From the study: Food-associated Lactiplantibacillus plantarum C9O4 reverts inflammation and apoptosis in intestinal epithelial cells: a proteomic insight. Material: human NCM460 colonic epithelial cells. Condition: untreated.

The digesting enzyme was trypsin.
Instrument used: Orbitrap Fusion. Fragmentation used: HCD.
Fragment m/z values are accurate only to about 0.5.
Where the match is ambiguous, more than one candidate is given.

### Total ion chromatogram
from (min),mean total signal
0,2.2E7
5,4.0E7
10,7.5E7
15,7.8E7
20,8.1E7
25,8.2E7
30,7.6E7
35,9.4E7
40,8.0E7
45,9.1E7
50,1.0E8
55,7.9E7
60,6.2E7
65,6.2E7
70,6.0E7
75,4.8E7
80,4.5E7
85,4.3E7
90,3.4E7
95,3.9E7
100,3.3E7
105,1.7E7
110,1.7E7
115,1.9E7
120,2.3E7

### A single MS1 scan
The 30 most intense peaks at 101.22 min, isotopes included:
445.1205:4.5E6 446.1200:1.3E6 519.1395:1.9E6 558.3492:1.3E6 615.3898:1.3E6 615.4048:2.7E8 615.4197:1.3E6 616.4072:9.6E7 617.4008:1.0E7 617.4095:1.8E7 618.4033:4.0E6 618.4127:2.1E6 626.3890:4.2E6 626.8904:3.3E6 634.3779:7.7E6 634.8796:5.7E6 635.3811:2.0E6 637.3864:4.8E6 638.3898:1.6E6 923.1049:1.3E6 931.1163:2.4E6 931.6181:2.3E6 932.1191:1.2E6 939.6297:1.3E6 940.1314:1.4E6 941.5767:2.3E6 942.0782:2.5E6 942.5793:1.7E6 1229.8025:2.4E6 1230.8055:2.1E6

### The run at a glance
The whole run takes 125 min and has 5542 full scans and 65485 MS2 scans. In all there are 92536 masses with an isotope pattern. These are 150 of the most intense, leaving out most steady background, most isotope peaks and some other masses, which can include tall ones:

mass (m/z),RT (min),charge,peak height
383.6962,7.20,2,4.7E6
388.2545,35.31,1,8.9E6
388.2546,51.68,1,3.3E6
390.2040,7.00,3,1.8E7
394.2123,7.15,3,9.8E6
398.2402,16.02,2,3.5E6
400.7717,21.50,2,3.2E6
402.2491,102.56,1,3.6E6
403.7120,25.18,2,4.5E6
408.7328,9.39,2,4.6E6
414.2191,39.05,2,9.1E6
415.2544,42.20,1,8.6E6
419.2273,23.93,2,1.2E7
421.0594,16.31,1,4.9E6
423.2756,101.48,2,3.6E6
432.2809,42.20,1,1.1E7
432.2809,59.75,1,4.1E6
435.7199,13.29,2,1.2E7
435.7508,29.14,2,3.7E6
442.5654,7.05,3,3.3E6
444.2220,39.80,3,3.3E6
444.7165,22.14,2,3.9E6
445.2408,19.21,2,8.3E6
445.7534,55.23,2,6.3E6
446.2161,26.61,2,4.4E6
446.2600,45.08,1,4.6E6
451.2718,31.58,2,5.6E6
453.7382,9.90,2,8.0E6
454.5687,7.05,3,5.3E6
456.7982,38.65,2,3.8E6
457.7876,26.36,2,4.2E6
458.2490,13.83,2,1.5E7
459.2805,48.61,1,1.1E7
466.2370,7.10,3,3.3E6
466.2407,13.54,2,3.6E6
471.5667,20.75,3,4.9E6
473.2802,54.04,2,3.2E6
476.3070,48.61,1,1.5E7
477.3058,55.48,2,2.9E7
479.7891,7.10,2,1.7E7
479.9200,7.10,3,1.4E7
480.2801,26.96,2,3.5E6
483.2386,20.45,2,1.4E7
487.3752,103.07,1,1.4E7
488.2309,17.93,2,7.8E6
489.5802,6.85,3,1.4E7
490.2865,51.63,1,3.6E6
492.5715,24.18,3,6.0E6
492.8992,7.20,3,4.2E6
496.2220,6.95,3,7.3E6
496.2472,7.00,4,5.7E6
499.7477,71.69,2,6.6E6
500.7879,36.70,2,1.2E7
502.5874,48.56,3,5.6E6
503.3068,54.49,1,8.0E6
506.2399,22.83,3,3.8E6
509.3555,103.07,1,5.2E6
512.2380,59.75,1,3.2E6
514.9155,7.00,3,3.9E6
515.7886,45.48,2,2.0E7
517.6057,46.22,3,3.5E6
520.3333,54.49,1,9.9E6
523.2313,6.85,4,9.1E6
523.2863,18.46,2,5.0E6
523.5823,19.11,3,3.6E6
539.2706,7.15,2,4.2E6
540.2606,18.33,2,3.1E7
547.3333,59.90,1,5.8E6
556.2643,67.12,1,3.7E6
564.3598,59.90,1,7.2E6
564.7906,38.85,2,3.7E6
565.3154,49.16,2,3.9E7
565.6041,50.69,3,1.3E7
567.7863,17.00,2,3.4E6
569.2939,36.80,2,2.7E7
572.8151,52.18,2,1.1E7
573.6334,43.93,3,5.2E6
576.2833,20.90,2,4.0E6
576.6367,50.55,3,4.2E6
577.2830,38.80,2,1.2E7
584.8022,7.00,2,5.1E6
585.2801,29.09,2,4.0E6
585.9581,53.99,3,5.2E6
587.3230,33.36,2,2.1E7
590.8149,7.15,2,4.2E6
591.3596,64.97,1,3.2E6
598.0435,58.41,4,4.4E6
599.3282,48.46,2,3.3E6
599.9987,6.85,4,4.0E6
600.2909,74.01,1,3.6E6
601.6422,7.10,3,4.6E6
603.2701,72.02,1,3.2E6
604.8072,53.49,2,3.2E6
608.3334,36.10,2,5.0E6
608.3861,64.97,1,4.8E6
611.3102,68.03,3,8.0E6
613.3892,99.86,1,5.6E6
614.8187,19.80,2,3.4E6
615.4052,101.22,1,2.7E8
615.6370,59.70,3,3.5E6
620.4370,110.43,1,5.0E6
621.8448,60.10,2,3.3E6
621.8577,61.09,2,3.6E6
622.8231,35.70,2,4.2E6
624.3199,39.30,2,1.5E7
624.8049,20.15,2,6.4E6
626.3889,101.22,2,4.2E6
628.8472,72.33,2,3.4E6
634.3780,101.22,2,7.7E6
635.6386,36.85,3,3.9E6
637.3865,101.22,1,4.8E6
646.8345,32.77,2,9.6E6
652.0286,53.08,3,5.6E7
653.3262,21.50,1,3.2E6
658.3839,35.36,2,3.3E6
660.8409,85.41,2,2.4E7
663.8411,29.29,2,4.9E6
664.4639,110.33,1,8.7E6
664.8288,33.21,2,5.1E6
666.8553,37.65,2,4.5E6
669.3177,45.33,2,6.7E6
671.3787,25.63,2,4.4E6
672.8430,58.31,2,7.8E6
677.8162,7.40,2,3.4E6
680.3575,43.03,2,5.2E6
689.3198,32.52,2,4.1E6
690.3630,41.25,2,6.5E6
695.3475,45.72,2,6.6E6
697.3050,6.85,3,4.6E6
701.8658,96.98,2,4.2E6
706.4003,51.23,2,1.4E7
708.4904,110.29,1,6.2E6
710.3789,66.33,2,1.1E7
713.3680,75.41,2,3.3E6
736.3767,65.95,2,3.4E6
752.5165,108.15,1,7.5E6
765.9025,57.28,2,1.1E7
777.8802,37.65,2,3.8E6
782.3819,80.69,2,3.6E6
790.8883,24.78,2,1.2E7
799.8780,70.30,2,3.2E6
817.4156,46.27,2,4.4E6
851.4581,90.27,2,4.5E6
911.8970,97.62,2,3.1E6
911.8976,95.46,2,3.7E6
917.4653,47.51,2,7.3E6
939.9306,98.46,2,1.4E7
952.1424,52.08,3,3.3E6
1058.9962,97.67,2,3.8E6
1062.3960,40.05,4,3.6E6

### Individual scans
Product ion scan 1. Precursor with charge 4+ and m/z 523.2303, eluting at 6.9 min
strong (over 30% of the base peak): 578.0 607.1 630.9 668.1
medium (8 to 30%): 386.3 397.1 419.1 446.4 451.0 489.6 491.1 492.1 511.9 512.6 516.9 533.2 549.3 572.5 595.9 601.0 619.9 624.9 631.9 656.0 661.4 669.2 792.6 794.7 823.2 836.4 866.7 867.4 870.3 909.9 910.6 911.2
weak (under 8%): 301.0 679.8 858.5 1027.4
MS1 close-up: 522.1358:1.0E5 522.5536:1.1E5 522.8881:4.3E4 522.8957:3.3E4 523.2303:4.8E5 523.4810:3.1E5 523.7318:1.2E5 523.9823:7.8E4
Best hit: AEASSGDHPTDTEMKEEQK
Posterior probability: 99%
Lower-ranked matches: none in contention
Source protein: Peptidyl-prolyl cis-trans isomerase FKBP4 (FKBP4, Q02790)
Fragment ions: y4 at 533.2, y5 at 661.4, y6 at 792.6, y8 2+ at 511.9, y10 2+ at 619.9, y11 2+ at 668.1, y13 2+ at 794.7, y14 2+ at 823.2, y15 2+ at 866.7, y15 3+ at 578.0, y16 2+ at 909.9, y16 3+ at 607.1, y17 3+ at 630.9

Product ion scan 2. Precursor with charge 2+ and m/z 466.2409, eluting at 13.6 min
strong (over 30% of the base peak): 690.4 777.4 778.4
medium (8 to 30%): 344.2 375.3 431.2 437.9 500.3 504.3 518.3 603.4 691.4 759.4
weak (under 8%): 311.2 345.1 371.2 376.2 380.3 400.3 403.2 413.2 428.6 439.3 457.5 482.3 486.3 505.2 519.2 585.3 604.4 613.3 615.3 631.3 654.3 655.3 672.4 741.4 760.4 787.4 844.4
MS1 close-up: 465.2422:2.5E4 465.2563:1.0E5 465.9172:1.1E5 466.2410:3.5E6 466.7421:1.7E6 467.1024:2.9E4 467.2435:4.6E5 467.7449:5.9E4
Best hit: GPSSVEDIK
Posterior probability: 99%
Lower-ranked matches: none in contention
Source protein: Nucleophosmin (NPM1, P06748)
Fragment ions: y3 at 375.3, y4 at 504.3, y5 at 603.4, y6 at 690.4, y7 at 777.4, y8 2+ at 437.9, y4-H2O at 486.3, y5-H2O at 585.3, y7-H2O at 759.4, b4-H2O at 311.2, b7-H2O at 654.3, a5 at 400.3, y3 isotope at 376.2, y4 isotope at 505.2, y5 isotope at 604.4, y6 isotope at 691.4, y7 isotope at 778.4

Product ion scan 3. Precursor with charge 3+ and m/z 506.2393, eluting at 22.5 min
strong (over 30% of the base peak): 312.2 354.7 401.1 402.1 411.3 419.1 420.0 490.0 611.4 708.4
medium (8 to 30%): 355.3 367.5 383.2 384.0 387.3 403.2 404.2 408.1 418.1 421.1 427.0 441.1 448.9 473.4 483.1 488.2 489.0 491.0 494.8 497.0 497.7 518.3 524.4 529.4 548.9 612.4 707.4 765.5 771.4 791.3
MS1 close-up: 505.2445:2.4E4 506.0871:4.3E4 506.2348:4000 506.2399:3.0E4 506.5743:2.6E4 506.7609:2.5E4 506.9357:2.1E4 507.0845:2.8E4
Best hit: QEYDESGPSIVHR
Posterior probability: 99%
Lower-ranked matches: none in contention
Source protein: Actin, cytoplasmic 2 (ACTG1, P63261) (or a close relative)
Fragment ions: y2 at 312.2, y3 at 411.3, y4 at 524.4, y5 at 611.4, y6 at 708.4, y6 2+ at 354.7, y7 at 765.5, y7 2+ at 383.2, y8 2+ at 427.0, y10 2+ at 548.9, b7-H2O at 791.3, y5 isotope at 612.4

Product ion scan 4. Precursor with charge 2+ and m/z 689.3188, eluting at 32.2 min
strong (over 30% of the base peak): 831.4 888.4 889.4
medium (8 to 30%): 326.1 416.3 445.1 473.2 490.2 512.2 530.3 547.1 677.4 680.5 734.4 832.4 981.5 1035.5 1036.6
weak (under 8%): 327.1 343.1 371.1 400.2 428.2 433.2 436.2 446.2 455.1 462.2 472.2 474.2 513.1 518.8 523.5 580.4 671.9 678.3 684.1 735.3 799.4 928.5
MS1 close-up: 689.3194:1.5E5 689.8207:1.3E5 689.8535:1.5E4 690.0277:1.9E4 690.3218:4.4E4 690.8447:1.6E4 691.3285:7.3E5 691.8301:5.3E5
Best hit: GGGGNFGPGPGSNFR
Posterior probability: 99%
Lower-ranked matches: none in contention
Source protein: Heterogeneous nuclear ribonucleoproteins A2/B1 (HNRNPA2B1, P22626)
Fragment ions: y3 at 436.2, y5 at 580.4, y6 at 677.4, y7 at 734.4, y8 at 831.4, y8 2+ at 416.3, y9 at 888.4, y10 at 1035.5, b5 at 343.1, b6 at 490.2, b7 at 547.1, b5-NH3 at 326.1, b6-H2O at 472.2, b6-NH3 at 473.2, a6 at 462.2, precursor-H2O 2+ at 680.5, b6-NH3 isotope at 474.2, y6 isotope at 678.3, y7 isotope at 735.3, y8 isotope at 832.4, y9 isotope at 889.4, y10 isotope at 1036.6

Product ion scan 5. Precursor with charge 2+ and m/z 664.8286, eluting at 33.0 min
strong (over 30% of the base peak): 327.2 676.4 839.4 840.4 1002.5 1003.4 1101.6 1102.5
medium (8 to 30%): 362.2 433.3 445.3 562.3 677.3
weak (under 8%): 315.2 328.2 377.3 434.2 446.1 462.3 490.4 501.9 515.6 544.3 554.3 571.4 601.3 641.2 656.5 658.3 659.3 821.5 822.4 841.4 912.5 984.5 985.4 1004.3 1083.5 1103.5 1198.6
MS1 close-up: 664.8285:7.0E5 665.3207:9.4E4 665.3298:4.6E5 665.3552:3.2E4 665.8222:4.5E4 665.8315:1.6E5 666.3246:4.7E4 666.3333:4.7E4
Best hit: INVYYNEATGGK
Posterior probability: 99%
Lower-ranked matches: none in contention
Source protein: Tubulin beta-4B chain (TUBB4B, P68371)
Fragment ions: y4 at 362.2, y5 at 433.3, y6 at 562.3, y7 at 676.4, y8 at 839.4, y9 at 1002.5, y9 2+ at 501.9, y10 at 1101.6, b3 at 327.2, b4 at 490.4, y6-H2O at 544.3, y7-H2O at 658.3, y7-NH3 at 659.3, y8-H2O at 821.5, y8-NH3 at 822.4, y9-H2O at 984.5, y9-NH3 at 985.4, y10-H2O at 1083.5, y11-NH3 at 1198.6, a4 at 462.3, y5 isotope at 434.2, y7 isotope at 677.3, y8 isotope at 840.4, y9 isotope at 1003.4, y10 isotope at 1102.5

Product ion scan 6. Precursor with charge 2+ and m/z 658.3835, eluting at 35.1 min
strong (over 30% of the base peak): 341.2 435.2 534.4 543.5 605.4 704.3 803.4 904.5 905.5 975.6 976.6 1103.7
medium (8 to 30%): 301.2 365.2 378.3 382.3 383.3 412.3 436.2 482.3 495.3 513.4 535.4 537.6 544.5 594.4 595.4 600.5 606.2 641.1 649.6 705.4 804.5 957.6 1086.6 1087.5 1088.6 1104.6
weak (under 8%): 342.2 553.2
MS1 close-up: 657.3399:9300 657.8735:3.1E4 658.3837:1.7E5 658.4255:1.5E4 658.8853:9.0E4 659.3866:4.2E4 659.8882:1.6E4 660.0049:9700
Best hit: VLQATVVAVGSGSK
Posterior probability: 99%
Lower-ranked matches: none in contention
Source protein: 10 kDa heat shock protein, mitochondrial (HSPE1, P61604)
Fragment ions: y4 at 378.3, y5 at 435.2, y6 at 534.4, y7 at 605.4, y8 at 704.3, y9 at 803.4, y10 at 904.5, y11 at 975.6, y12 at 1103.7, b3 at 341.2, b4 at 412.3, b5 at 513.4, y11-H2O at 957.6, y12-NH3 at 1086.6, b5-H2O at 495.3, b6-H2O at 594.4, precursor-H2O 2+ at 649.6, y5 isotope at 436.2, y6 isotope at 535.4, y7 isotope at 606.2, y8 isotope at 705.4, y9 isotope at 804.5, y10 isotope at 905.5, y11 isotope at 976.6, y12 isotope at 1104.6

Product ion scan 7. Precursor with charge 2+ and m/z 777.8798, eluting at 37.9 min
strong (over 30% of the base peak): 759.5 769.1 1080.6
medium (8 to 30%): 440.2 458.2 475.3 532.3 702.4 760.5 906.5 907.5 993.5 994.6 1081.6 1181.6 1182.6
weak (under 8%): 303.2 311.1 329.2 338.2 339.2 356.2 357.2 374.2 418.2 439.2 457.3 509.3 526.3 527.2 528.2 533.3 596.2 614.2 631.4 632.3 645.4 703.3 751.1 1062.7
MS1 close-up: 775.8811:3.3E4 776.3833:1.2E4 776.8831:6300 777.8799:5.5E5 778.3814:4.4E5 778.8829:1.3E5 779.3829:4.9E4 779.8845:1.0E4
Best hit: QSSATSSFGGLGGGSVR
Posterior probability: 99%
Lower-ranked matches: none in contention
Source protein: Keratin, type I cytoskeletal 19 (KRT19, P08727) (or a close relative)
Fragment ions: y4 at 418.2, y6 at 532.3, y7 at 645.4, y8 at 702.4, y9 at 759.5, y10 at 906.5, y11 at 993.5, y12 at 1080.6, y13 at 1181.6, b3 at 303.2, b4 at 374.2, b4-H2O at 356.2, b4-NH3 at 357.2, b7-H2O at 631.4, b7-NH3 at 632.3, b5-NH3 or y5-NH3 at 458.2, y5 or b5 at 475.3, precursor-H2O 2+ at 769.1, y6 isotope at 533.3, y8 isotope at 703.3, y9 isotope at 760.5, y10 isotope at 907.5, y11 isotope at 994.6, y12 isotope at 1081.6, y13 isotope at 1182.6

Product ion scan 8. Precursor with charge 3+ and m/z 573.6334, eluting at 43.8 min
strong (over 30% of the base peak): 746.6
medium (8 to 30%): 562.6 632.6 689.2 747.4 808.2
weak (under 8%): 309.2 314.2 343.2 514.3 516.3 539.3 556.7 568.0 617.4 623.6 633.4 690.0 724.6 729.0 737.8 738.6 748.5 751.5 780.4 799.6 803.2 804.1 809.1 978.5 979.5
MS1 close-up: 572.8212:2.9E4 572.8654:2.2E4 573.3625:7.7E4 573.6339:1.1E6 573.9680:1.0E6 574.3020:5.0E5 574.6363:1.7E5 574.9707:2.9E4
Best hit: NLDIERPTYTNLNR
Posterior probability: 99%
Lower-ranked matches: none in contention
Source protein: Tubulin alpha-1B chain (TUBA1B, P68363) (or a close relative)
Fragment ions: y5 at 617.4, y8 at 978.5, y10 2+ at 632.6, y11 2+ at 689.2, y12 2+ at 746.6, y13 2+ at 803.2, y8 isotope at 979.5

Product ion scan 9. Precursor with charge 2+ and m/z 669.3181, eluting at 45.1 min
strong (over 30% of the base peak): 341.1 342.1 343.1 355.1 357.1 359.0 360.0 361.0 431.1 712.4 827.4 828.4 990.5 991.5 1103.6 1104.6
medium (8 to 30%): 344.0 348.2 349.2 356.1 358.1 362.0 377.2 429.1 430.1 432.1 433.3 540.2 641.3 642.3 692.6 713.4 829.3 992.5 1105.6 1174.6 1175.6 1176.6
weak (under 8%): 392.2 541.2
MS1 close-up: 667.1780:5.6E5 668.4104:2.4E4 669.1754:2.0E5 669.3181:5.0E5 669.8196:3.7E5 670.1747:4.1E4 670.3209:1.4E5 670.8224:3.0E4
Best hit: YALYDATYETK
Posterior probability: 99%
Lower-ranked matches: none in contention
Source protein: Cofilin-1 (CFL1, P23528) (or a close relative)
Fragment ions: y3 at 377.2, y4 at 540.2, y5 at 641.3, y6 at 712.4, y6 2+ at 357.1, y7 at 827.4, y8 at 990.5, y9 at 1103.6, y10 at 1174.6, b3 at 348.2, y4 isotope at 541.2, y5 isotope at 642.3, y6 isotope at 713.4, y7 isotope at 828.4, y8 isotope at 991.5, y10 isotope at 1175.6

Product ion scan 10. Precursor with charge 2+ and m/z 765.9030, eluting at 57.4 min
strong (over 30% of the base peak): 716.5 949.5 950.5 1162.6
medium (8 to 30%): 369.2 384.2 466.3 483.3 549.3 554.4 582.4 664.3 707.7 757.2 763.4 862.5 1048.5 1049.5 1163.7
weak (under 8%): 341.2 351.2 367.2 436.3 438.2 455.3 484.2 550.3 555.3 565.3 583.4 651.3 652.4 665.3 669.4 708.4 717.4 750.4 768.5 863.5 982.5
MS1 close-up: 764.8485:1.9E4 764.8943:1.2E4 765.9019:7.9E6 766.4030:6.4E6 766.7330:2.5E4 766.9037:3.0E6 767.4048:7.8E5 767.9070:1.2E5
Best hit: VPTANVSVVDLTC[Carbamidomethyl]R
Posterior probability: 99%
Lower-ranked matches: none in contention
Source protein: Glyceraldehyde-3-phosphate dehydrogenase (GAPDH, P04406)
Fragment ions: y3 at 436.3, y4 at 549.3, y5 at 664.3, y6 at 763.4, y7 at 862.5, y8 at 949.5, y9 at 1048.5, y10 at 1162.6, y13 2+ at 716.5, b4 at 369.2, b5 at 483.3, b6 at 582.4, b7 at 669.4, b8 at 768.5, b10 at 982.5, b4-H2O at 351.2, b5-NH3 at 466.3, b6-NH3 at 565.3, b7-H2O at 651.3, b8-H2O at 750.4, a4 at 341.2, a5 at 455.3, a6 at 554.4, precursor-H2O 2+ at 757.2, b5 isotope at 484.2, y4 isotope at 550.3, b6 isotope at 583.4, y5 isotope at 665.3, y7 isotope at 863.5, y8 isotope at 950.5, y9 isotope at 1049.5, y10 isotope at 1163.7

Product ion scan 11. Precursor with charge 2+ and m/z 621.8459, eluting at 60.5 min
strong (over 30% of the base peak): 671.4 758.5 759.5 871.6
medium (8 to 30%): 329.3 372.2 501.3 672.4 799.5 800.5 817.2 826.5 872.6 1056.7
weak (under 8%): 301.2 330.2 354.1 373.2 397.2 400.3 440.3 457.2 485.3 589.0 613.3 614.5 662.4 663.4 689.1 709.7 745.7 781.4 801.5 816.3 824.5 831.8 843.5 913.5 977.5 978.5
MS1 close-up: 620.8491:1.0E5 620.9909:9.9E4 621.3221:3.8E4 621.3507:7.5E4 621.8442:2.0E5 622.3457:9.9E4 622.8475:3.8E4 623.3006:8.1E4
Best hit: DAGQISGLNVLR
Posterior probability: 99%
Lower-ranked matches: none in contention
Source protein: Stress-70 protein, mitochondrial (HSPA9, P38646)
Fragment ions: y4 at 501.3, y5 at 614.5, y6 at 671.4, y7 at 758.5, y8 at 871.6, y10 at 1056.7, b4 at 372.2, b5 at 485.3, b4-H2O at 354.1, a5 at 457.2, b4 isotope at 373.2, y6 isotope at 672.4, y7 isotope at 759.5, y8 isotope at 872.6

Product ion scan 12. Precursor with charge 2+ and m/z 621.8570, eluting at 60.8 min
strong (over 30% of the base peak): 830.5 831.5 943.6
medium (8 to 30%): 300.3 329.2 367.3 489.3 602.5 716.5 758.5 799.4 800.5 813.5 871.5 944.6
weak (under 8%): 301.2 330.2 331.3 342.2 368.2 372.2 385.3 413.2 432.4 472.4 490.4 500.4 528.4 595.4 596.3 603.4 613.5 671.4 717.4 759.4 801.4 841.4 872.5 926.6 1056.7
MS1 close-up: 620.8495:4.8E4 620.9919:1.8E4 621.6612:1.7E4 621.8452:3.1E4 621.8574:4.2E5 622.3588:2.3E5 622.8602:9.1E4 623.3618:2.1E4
Best hit: ADLINNLGTIAK
Posterior probability: 99%
Lower-ranked matches: none in contention
Source protein: Heat shock protein HSP 90-alpha (HSP90AA1, P07900) (or a close relative)
Fragment ions: y3 at 331.3, y4 at 432.4, y5 at 489.3, y6 at 602.5, y7 at 716.5, y8 at 830.5, y9 at 943.6, y10 at 1056.7, b3 at 300.3, b4 at 413.2, y8-NH3 at 813.5, y9-NH3 at 926.6, a4 at 385.3, y5 isotope at 490.4, y6 isotope at 603.4, y7 isotope at 717.4, y8 isotope at 831.5, y9 isotope at 944.6

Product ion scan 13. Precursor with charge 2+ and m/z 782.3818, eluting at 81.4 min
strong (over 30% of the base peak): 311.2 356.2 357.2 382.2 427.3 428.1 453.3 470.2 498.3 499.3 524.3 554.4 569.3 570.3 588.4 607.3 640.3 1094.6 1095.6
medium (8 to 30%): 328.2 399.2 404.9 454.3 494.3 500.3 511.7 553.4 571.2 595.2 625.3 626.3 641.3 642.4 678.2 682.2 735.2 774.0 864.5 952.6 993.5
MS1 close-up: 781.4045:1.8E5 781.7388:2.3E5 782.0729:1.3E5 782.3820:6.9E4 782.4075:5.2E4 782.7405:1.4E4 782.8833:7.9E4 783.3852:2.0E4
Best hit: [Acetyl]-ADQLTEEQIAEFK
Posterior probability: 99%
Lower-ranked matches: none in contention
Source protein: Calmodulin-1 (CALM1, P0DP23)
Fragment ions: y4 at 494.3, y5 at 607.3, y7 at 864.5, y8 at 993.5, y9 at 1094.6, b4 at 470.2, b5 at 571.2, b4-NH3 at 453.3, b5-H2O at 553.4, b6-H2O at 682.2, y9 isotope at 1095.6

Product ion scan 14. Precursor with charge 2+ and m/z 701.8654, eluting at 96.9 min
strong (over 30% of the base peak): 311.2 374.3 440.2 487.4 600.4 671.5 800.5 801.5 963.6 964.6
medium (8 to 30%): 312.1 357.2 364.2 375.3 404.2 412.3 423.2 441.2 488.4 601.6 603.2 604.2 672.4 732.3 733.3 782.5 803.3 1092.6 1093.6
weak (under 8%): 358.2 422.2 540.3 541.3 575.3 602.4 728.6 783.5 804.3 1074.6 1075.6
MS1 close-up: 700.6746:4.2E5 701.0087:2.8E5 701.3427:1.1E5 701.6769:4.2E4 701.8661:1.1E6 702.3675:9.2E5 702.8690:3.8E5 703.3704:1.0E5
Best hit: [Gln->pyro-Glu]-QAQEYEALLNIK
Posterior probability: 99%
Lower-ranked matches: none in contention
Source protein: Keratin, type I cytoskeletal 18 (KRT18, P05783) (or a close relative)
Fragment ions: y3 at 374.3, y4 at 487.4, y5 at 600.4, y6 at 671.5, y7 at 800.5, y8 at 963.6, y9 at 1092.6, b3 at 311.2, b4 at 440.2, b5 at 603.2, b6 at 732.3, b7 at 803.3, y3-NH3 at 357.2, y7-H2O at 782.5, y9-H2O at 1074.6, b4-H2O at 422.2, b4-NH3 at 423.2, a4 at 412.3, a5 at 575.3, y3 isotope at 375.3, b4 isotope at 441.2, y4 isotope at 488.4, b5 isotope at 604.2, y6 isotope at 672.4, b6 isotope at 733.3, y7 isotope at 801.5, b7 isotope at 804.3, y8 isotope at 964.6, y9 isotope at 1093.6

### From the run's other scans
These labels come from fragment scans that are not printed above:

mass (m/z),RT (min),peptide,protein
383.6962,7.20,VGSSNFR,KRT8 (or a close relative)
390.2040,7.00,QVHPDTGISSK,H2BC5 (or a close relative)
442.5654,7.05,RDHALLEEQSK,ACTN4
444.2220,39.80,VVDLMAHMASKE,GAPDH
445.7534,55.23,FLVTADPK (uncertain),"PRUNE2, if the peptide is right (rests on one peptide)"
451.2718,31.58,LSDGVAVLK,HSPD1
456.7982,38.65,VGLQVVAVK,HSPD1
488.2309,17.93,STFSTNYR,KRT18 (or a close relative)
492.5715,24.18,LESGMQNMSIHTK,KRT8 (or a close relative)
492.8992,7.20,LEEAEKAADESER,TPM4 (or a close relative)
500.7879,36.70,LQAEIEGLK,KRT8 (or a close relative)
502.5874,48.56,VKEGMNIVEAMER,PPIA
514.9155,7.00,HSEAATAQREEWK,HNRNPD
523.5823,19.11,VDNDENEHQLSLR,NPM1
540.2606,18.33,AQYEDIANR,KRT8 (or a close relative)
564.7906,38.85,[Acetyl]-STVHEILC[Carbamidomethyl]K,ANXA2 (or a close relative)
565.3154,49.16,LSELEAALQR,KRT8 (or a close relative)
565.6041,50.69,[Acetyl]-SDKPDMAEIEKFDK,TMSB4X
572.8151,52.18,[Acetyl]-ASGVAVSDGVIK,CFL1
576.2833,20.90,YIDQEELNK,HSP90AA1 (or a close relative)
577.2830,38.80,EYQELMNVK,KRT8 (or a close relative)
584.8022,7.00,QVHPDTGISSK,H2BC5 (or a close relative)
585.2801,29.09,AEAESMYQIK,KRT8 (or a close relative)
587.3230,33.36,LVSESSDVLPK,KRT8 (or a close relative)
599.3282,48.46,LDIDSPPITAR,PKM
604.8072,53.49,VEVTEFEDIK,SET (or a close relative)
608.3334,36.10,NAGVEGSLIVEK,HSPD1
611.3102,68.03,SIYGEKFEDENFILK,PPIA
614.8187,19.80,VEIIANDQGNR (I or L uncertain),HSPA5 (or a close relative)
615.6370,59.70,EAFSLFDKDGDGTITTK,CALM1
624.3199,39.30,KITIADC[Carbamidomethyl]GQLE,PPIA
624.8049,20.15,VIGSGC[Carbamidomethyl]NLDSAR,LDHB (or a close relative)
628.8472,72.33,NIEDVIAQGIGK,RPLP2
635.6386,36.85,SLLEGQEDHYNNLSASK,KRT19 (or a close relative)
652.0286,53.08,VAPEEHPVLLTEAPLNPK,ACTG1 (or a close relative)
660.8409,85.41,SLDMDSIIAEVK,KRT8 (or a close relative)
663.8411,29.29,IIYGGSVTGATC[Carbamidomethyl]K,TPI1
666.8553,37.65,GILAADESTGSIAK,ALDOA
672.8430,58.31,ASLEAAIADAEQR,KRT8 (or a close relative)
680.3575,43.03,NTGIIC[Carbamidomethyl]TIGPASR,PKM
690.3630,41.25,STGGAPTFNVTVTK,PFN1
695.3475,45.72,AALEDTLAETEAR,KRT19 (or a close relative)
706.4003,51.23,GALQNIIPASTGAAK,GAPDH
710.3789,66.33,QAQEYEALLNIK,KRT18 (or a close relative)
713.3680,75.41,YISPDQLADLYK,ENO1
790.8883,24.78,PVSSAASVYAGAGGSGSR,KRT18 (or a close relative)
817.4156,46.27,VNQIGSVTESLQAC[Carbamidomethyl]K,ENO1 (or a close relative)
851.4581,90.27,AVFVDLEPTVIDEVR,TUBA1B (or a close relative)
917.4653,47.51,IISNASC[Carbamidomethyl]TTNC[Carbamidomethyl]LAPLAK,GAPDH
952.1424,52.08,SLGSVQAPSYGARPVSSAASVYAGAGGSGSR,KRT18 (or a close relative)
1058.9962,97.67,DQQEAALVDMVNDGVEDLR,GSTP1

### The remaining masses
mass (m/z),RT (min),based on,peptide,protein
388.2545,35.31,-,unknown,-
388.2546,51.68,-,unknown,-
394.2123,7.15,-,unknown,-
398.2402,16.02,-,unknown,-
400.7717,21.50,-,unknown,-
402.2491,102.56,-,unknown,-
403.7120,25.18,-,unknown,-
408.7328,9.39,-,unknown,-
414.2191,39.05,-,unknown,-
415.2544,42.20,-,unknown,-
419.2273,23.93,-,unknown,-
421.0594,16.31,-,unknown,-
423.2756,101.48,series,"probably a PEG-type polymer or detergent, in a series with steps of C2H4O",-
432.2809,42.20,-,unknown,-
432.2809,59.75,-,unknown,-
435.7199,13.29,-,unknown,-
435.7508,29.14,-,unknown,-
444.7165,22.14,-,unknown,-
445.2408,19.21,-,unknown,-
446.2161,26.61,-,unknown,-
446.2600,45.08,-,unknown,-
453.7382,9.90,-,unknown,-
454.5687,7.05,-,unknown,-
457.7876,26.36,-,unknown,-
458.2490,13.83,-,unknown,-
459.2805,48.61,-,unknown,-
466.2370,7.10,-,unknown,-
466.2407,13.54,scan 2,GPSSVEDIK,NPM1
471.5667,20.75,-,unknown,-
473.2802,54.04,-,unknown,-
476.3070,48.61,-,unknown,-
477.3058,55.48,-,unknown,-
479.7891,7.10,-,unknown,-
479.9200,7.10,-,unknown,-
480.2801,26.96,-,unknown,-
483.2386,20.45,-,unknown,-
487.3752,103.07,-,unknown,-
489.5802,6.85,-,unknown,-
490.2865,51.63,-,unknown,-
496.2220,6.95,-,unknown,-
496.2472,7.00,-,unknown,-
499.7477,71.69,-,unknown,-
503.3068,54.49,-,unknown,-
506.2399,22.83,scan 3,QEYDESGPSIVHR,ACTG1 (or a close relative)
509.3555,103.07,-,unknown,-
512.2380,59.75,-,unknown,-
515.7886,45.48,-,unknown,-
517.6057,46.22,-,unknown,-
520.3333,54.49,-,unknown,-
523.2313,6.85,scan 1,AEASSGDHPTDTEMKEEQK,FKBP4
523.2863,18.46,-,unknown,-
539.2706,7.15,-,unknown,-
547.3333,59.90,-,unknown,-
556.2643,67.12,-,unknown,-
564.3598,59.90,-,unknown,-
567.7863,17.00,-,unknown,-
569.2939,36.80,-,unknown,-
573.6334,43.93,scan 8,NLDIERPTYTNLNR,TUBA1B (or a close relative)
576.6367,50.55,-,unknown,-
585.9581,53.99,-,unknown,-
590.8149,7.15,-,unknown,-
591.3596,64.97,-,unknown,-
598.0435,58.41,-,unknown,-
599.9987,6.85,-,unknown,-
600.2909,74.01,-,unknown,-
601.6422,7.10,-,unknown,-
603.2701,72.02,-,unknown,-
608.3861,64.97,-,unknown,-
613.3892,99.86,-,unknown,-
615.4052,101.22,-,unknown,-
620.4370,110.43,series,"probably a PEG-type polymer or detergent, in a series with steps of C2H4O",-
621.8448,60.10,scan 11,DAGQISGLNVLR,HSPA9
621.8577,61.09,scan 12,ADLINNLGTIAK,HSP90AA1 (or a close relative)
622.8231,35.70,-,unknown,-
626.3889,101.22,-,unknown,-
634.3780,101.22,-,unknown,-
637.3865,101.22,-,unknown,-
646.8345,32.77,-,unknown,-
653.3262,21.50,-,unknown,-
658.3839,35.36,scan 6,VLQATVVAVGSGSK,HSPE1
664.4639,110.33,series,"probably a PEG-type polymer or detergent, in a series with steps of C2H4O",-
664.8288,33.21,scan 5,INVYYNEATGGK,TUBB4B
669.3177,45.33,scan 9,YALYDATYETK,CFL1 (or a close relative)
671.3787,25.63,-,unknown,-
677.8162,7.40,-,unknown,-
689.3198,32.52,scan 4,GGGGNFGPGPGSNFR,HNRNPA2B1
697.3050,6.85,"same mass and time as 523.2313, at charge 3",AEASSGDHPTDTEMKEEQK,FKBP4
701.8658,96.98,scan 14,[Gln->pyro-Glu]-QAQEYEALLNIK,KRT18 (or a close relative)
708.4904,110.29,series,"probably a PEG-type polymer or detergent, in a series with steps of C2H4O",-
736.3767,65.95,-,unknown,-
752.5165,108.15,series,"probably a PEG-type polymer or detergent, in a series with steps of C2H4O",-
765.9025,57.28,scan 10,VPTANVSVVDLTC[Carbamidomethyl]R,GAPDH
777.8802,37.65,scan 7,QSSATSSFGGLGGGSVR,KRT19 (or a close relative)
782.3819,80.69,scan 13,[Acetyl]-ADQLTEEQIAEFK,CALM1
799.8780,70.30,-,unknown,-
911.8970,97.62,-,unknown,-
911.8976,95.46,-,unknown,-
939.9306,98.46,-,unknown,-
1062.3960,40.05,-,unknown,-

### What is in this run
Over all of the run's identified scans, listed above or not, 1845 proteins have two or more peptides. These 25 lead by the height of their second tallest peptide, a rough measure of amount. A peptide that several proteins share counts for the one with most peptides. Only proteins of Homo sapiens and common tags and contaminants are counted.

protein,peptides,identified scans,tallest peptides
"Actin, cytoplasmic 2 (ACTG1, P63261)",27,89,5.6E7 3.2E7 2.7E7
"Keratin, type II cytoskeletal 8 (KRT8, P05787)",40,110,3.9E7 3.1E7 2.4E7
"Keratin, type I cytoskeletal 18 (KRT18, P05783)",32,74,1.2E7 1.1E7 7.8E6
"Glyceraldehyde-3-phosphate dehydrogenase (GAPDH, P04406)",18,43,1.4E7 1.1E7 7.3E6
"Peptidyl-prolyl cis-trans isomerase A (PPIA, P62937)",12,21,1.5E7 8.0E6 5.6E6
"Cofilin-1 (CFL1, P23528)",11,13,1.1E7 6.7E6 3.1E6
"Pyruvate kinase PKM (PKM, P14618)",29,41,5.5E6 5.2E6 3.3E6
"60 kDa heat shock protein, mitochondrial (HSPD1, P10809)",35,60,5.6E6 5.0E6 4.0E6
"Heat shock cognate 71 kDa protein (HSPA8, P11142)",26,40,5.0E6 5.0E6 4.6E6
"Tubulin alpha-1B chain (TUBA1B, P68363) (or a close relative)",17,38,5.2E6 4.7E6 4.5E6
"Thymosin beta-4 (TMSB4X, P62328)",6,13,1.3E7 4.3E6 2.2E6
"Heat shock protein HSP 90-alpha (HSP90AA1, P07900)",33,56,7.6E6 4.0E6 3.6E6
"Triosephosphate isomerase (TPI1, P60174)",17,27,4.9E6 4.0E6 2.8E6
"Keratin, type I cytoskeletal 19 (KRT19, P08727)",13,22,6.6E6 3.9E6 3.8E6
"14-3-3 protein zeta/delta (YWHAZ, P63104)",19,29,9.0E6 3.8E6 2.5E6
"Glutathione S-transferase P (GSTP1, P09211)",11,13,6.2E6 3.8E6 3.0E6
"Nucleophosmin (NPM1, P06748)",10,14,3.6E6 3.6E6 1.8E6
"Calmodulin-1 (CALM1, P0DP23)",8,11,3.6E6 3.5E6 1.0E6
"Alpha-actinin-4 (ACTN4, O43707)",43,62,3.6E6 3.3E6 2.2E6
"Alpha-enolase (ENO1, P06733)",20,28,4.4E6 3.3E6 2.7E6
"Tubulin beta-4B chain (TUBB4B, P68371)",22,59,5.1E6 3.0E6 2.6E6
"Stress-70 protein, mitochondrial (HSPA9, P38646)",25,33,3.3E6 2.7E6 2.1E6
"L-lactate dehydrogenase B chain (LDHB, P07195)",14,16,6.4E6 2.7E6 2.1E6
"Heterogeneous nuclear ribonucleoproteins A2/B1 (HNRNPA2B1, P22626)",16,28,4.1E6 2.6E6 2.2E6
"High mobility group protein B1 (HMGB1, P09429)",14,22,6.0E6 2.6E6 1.9E6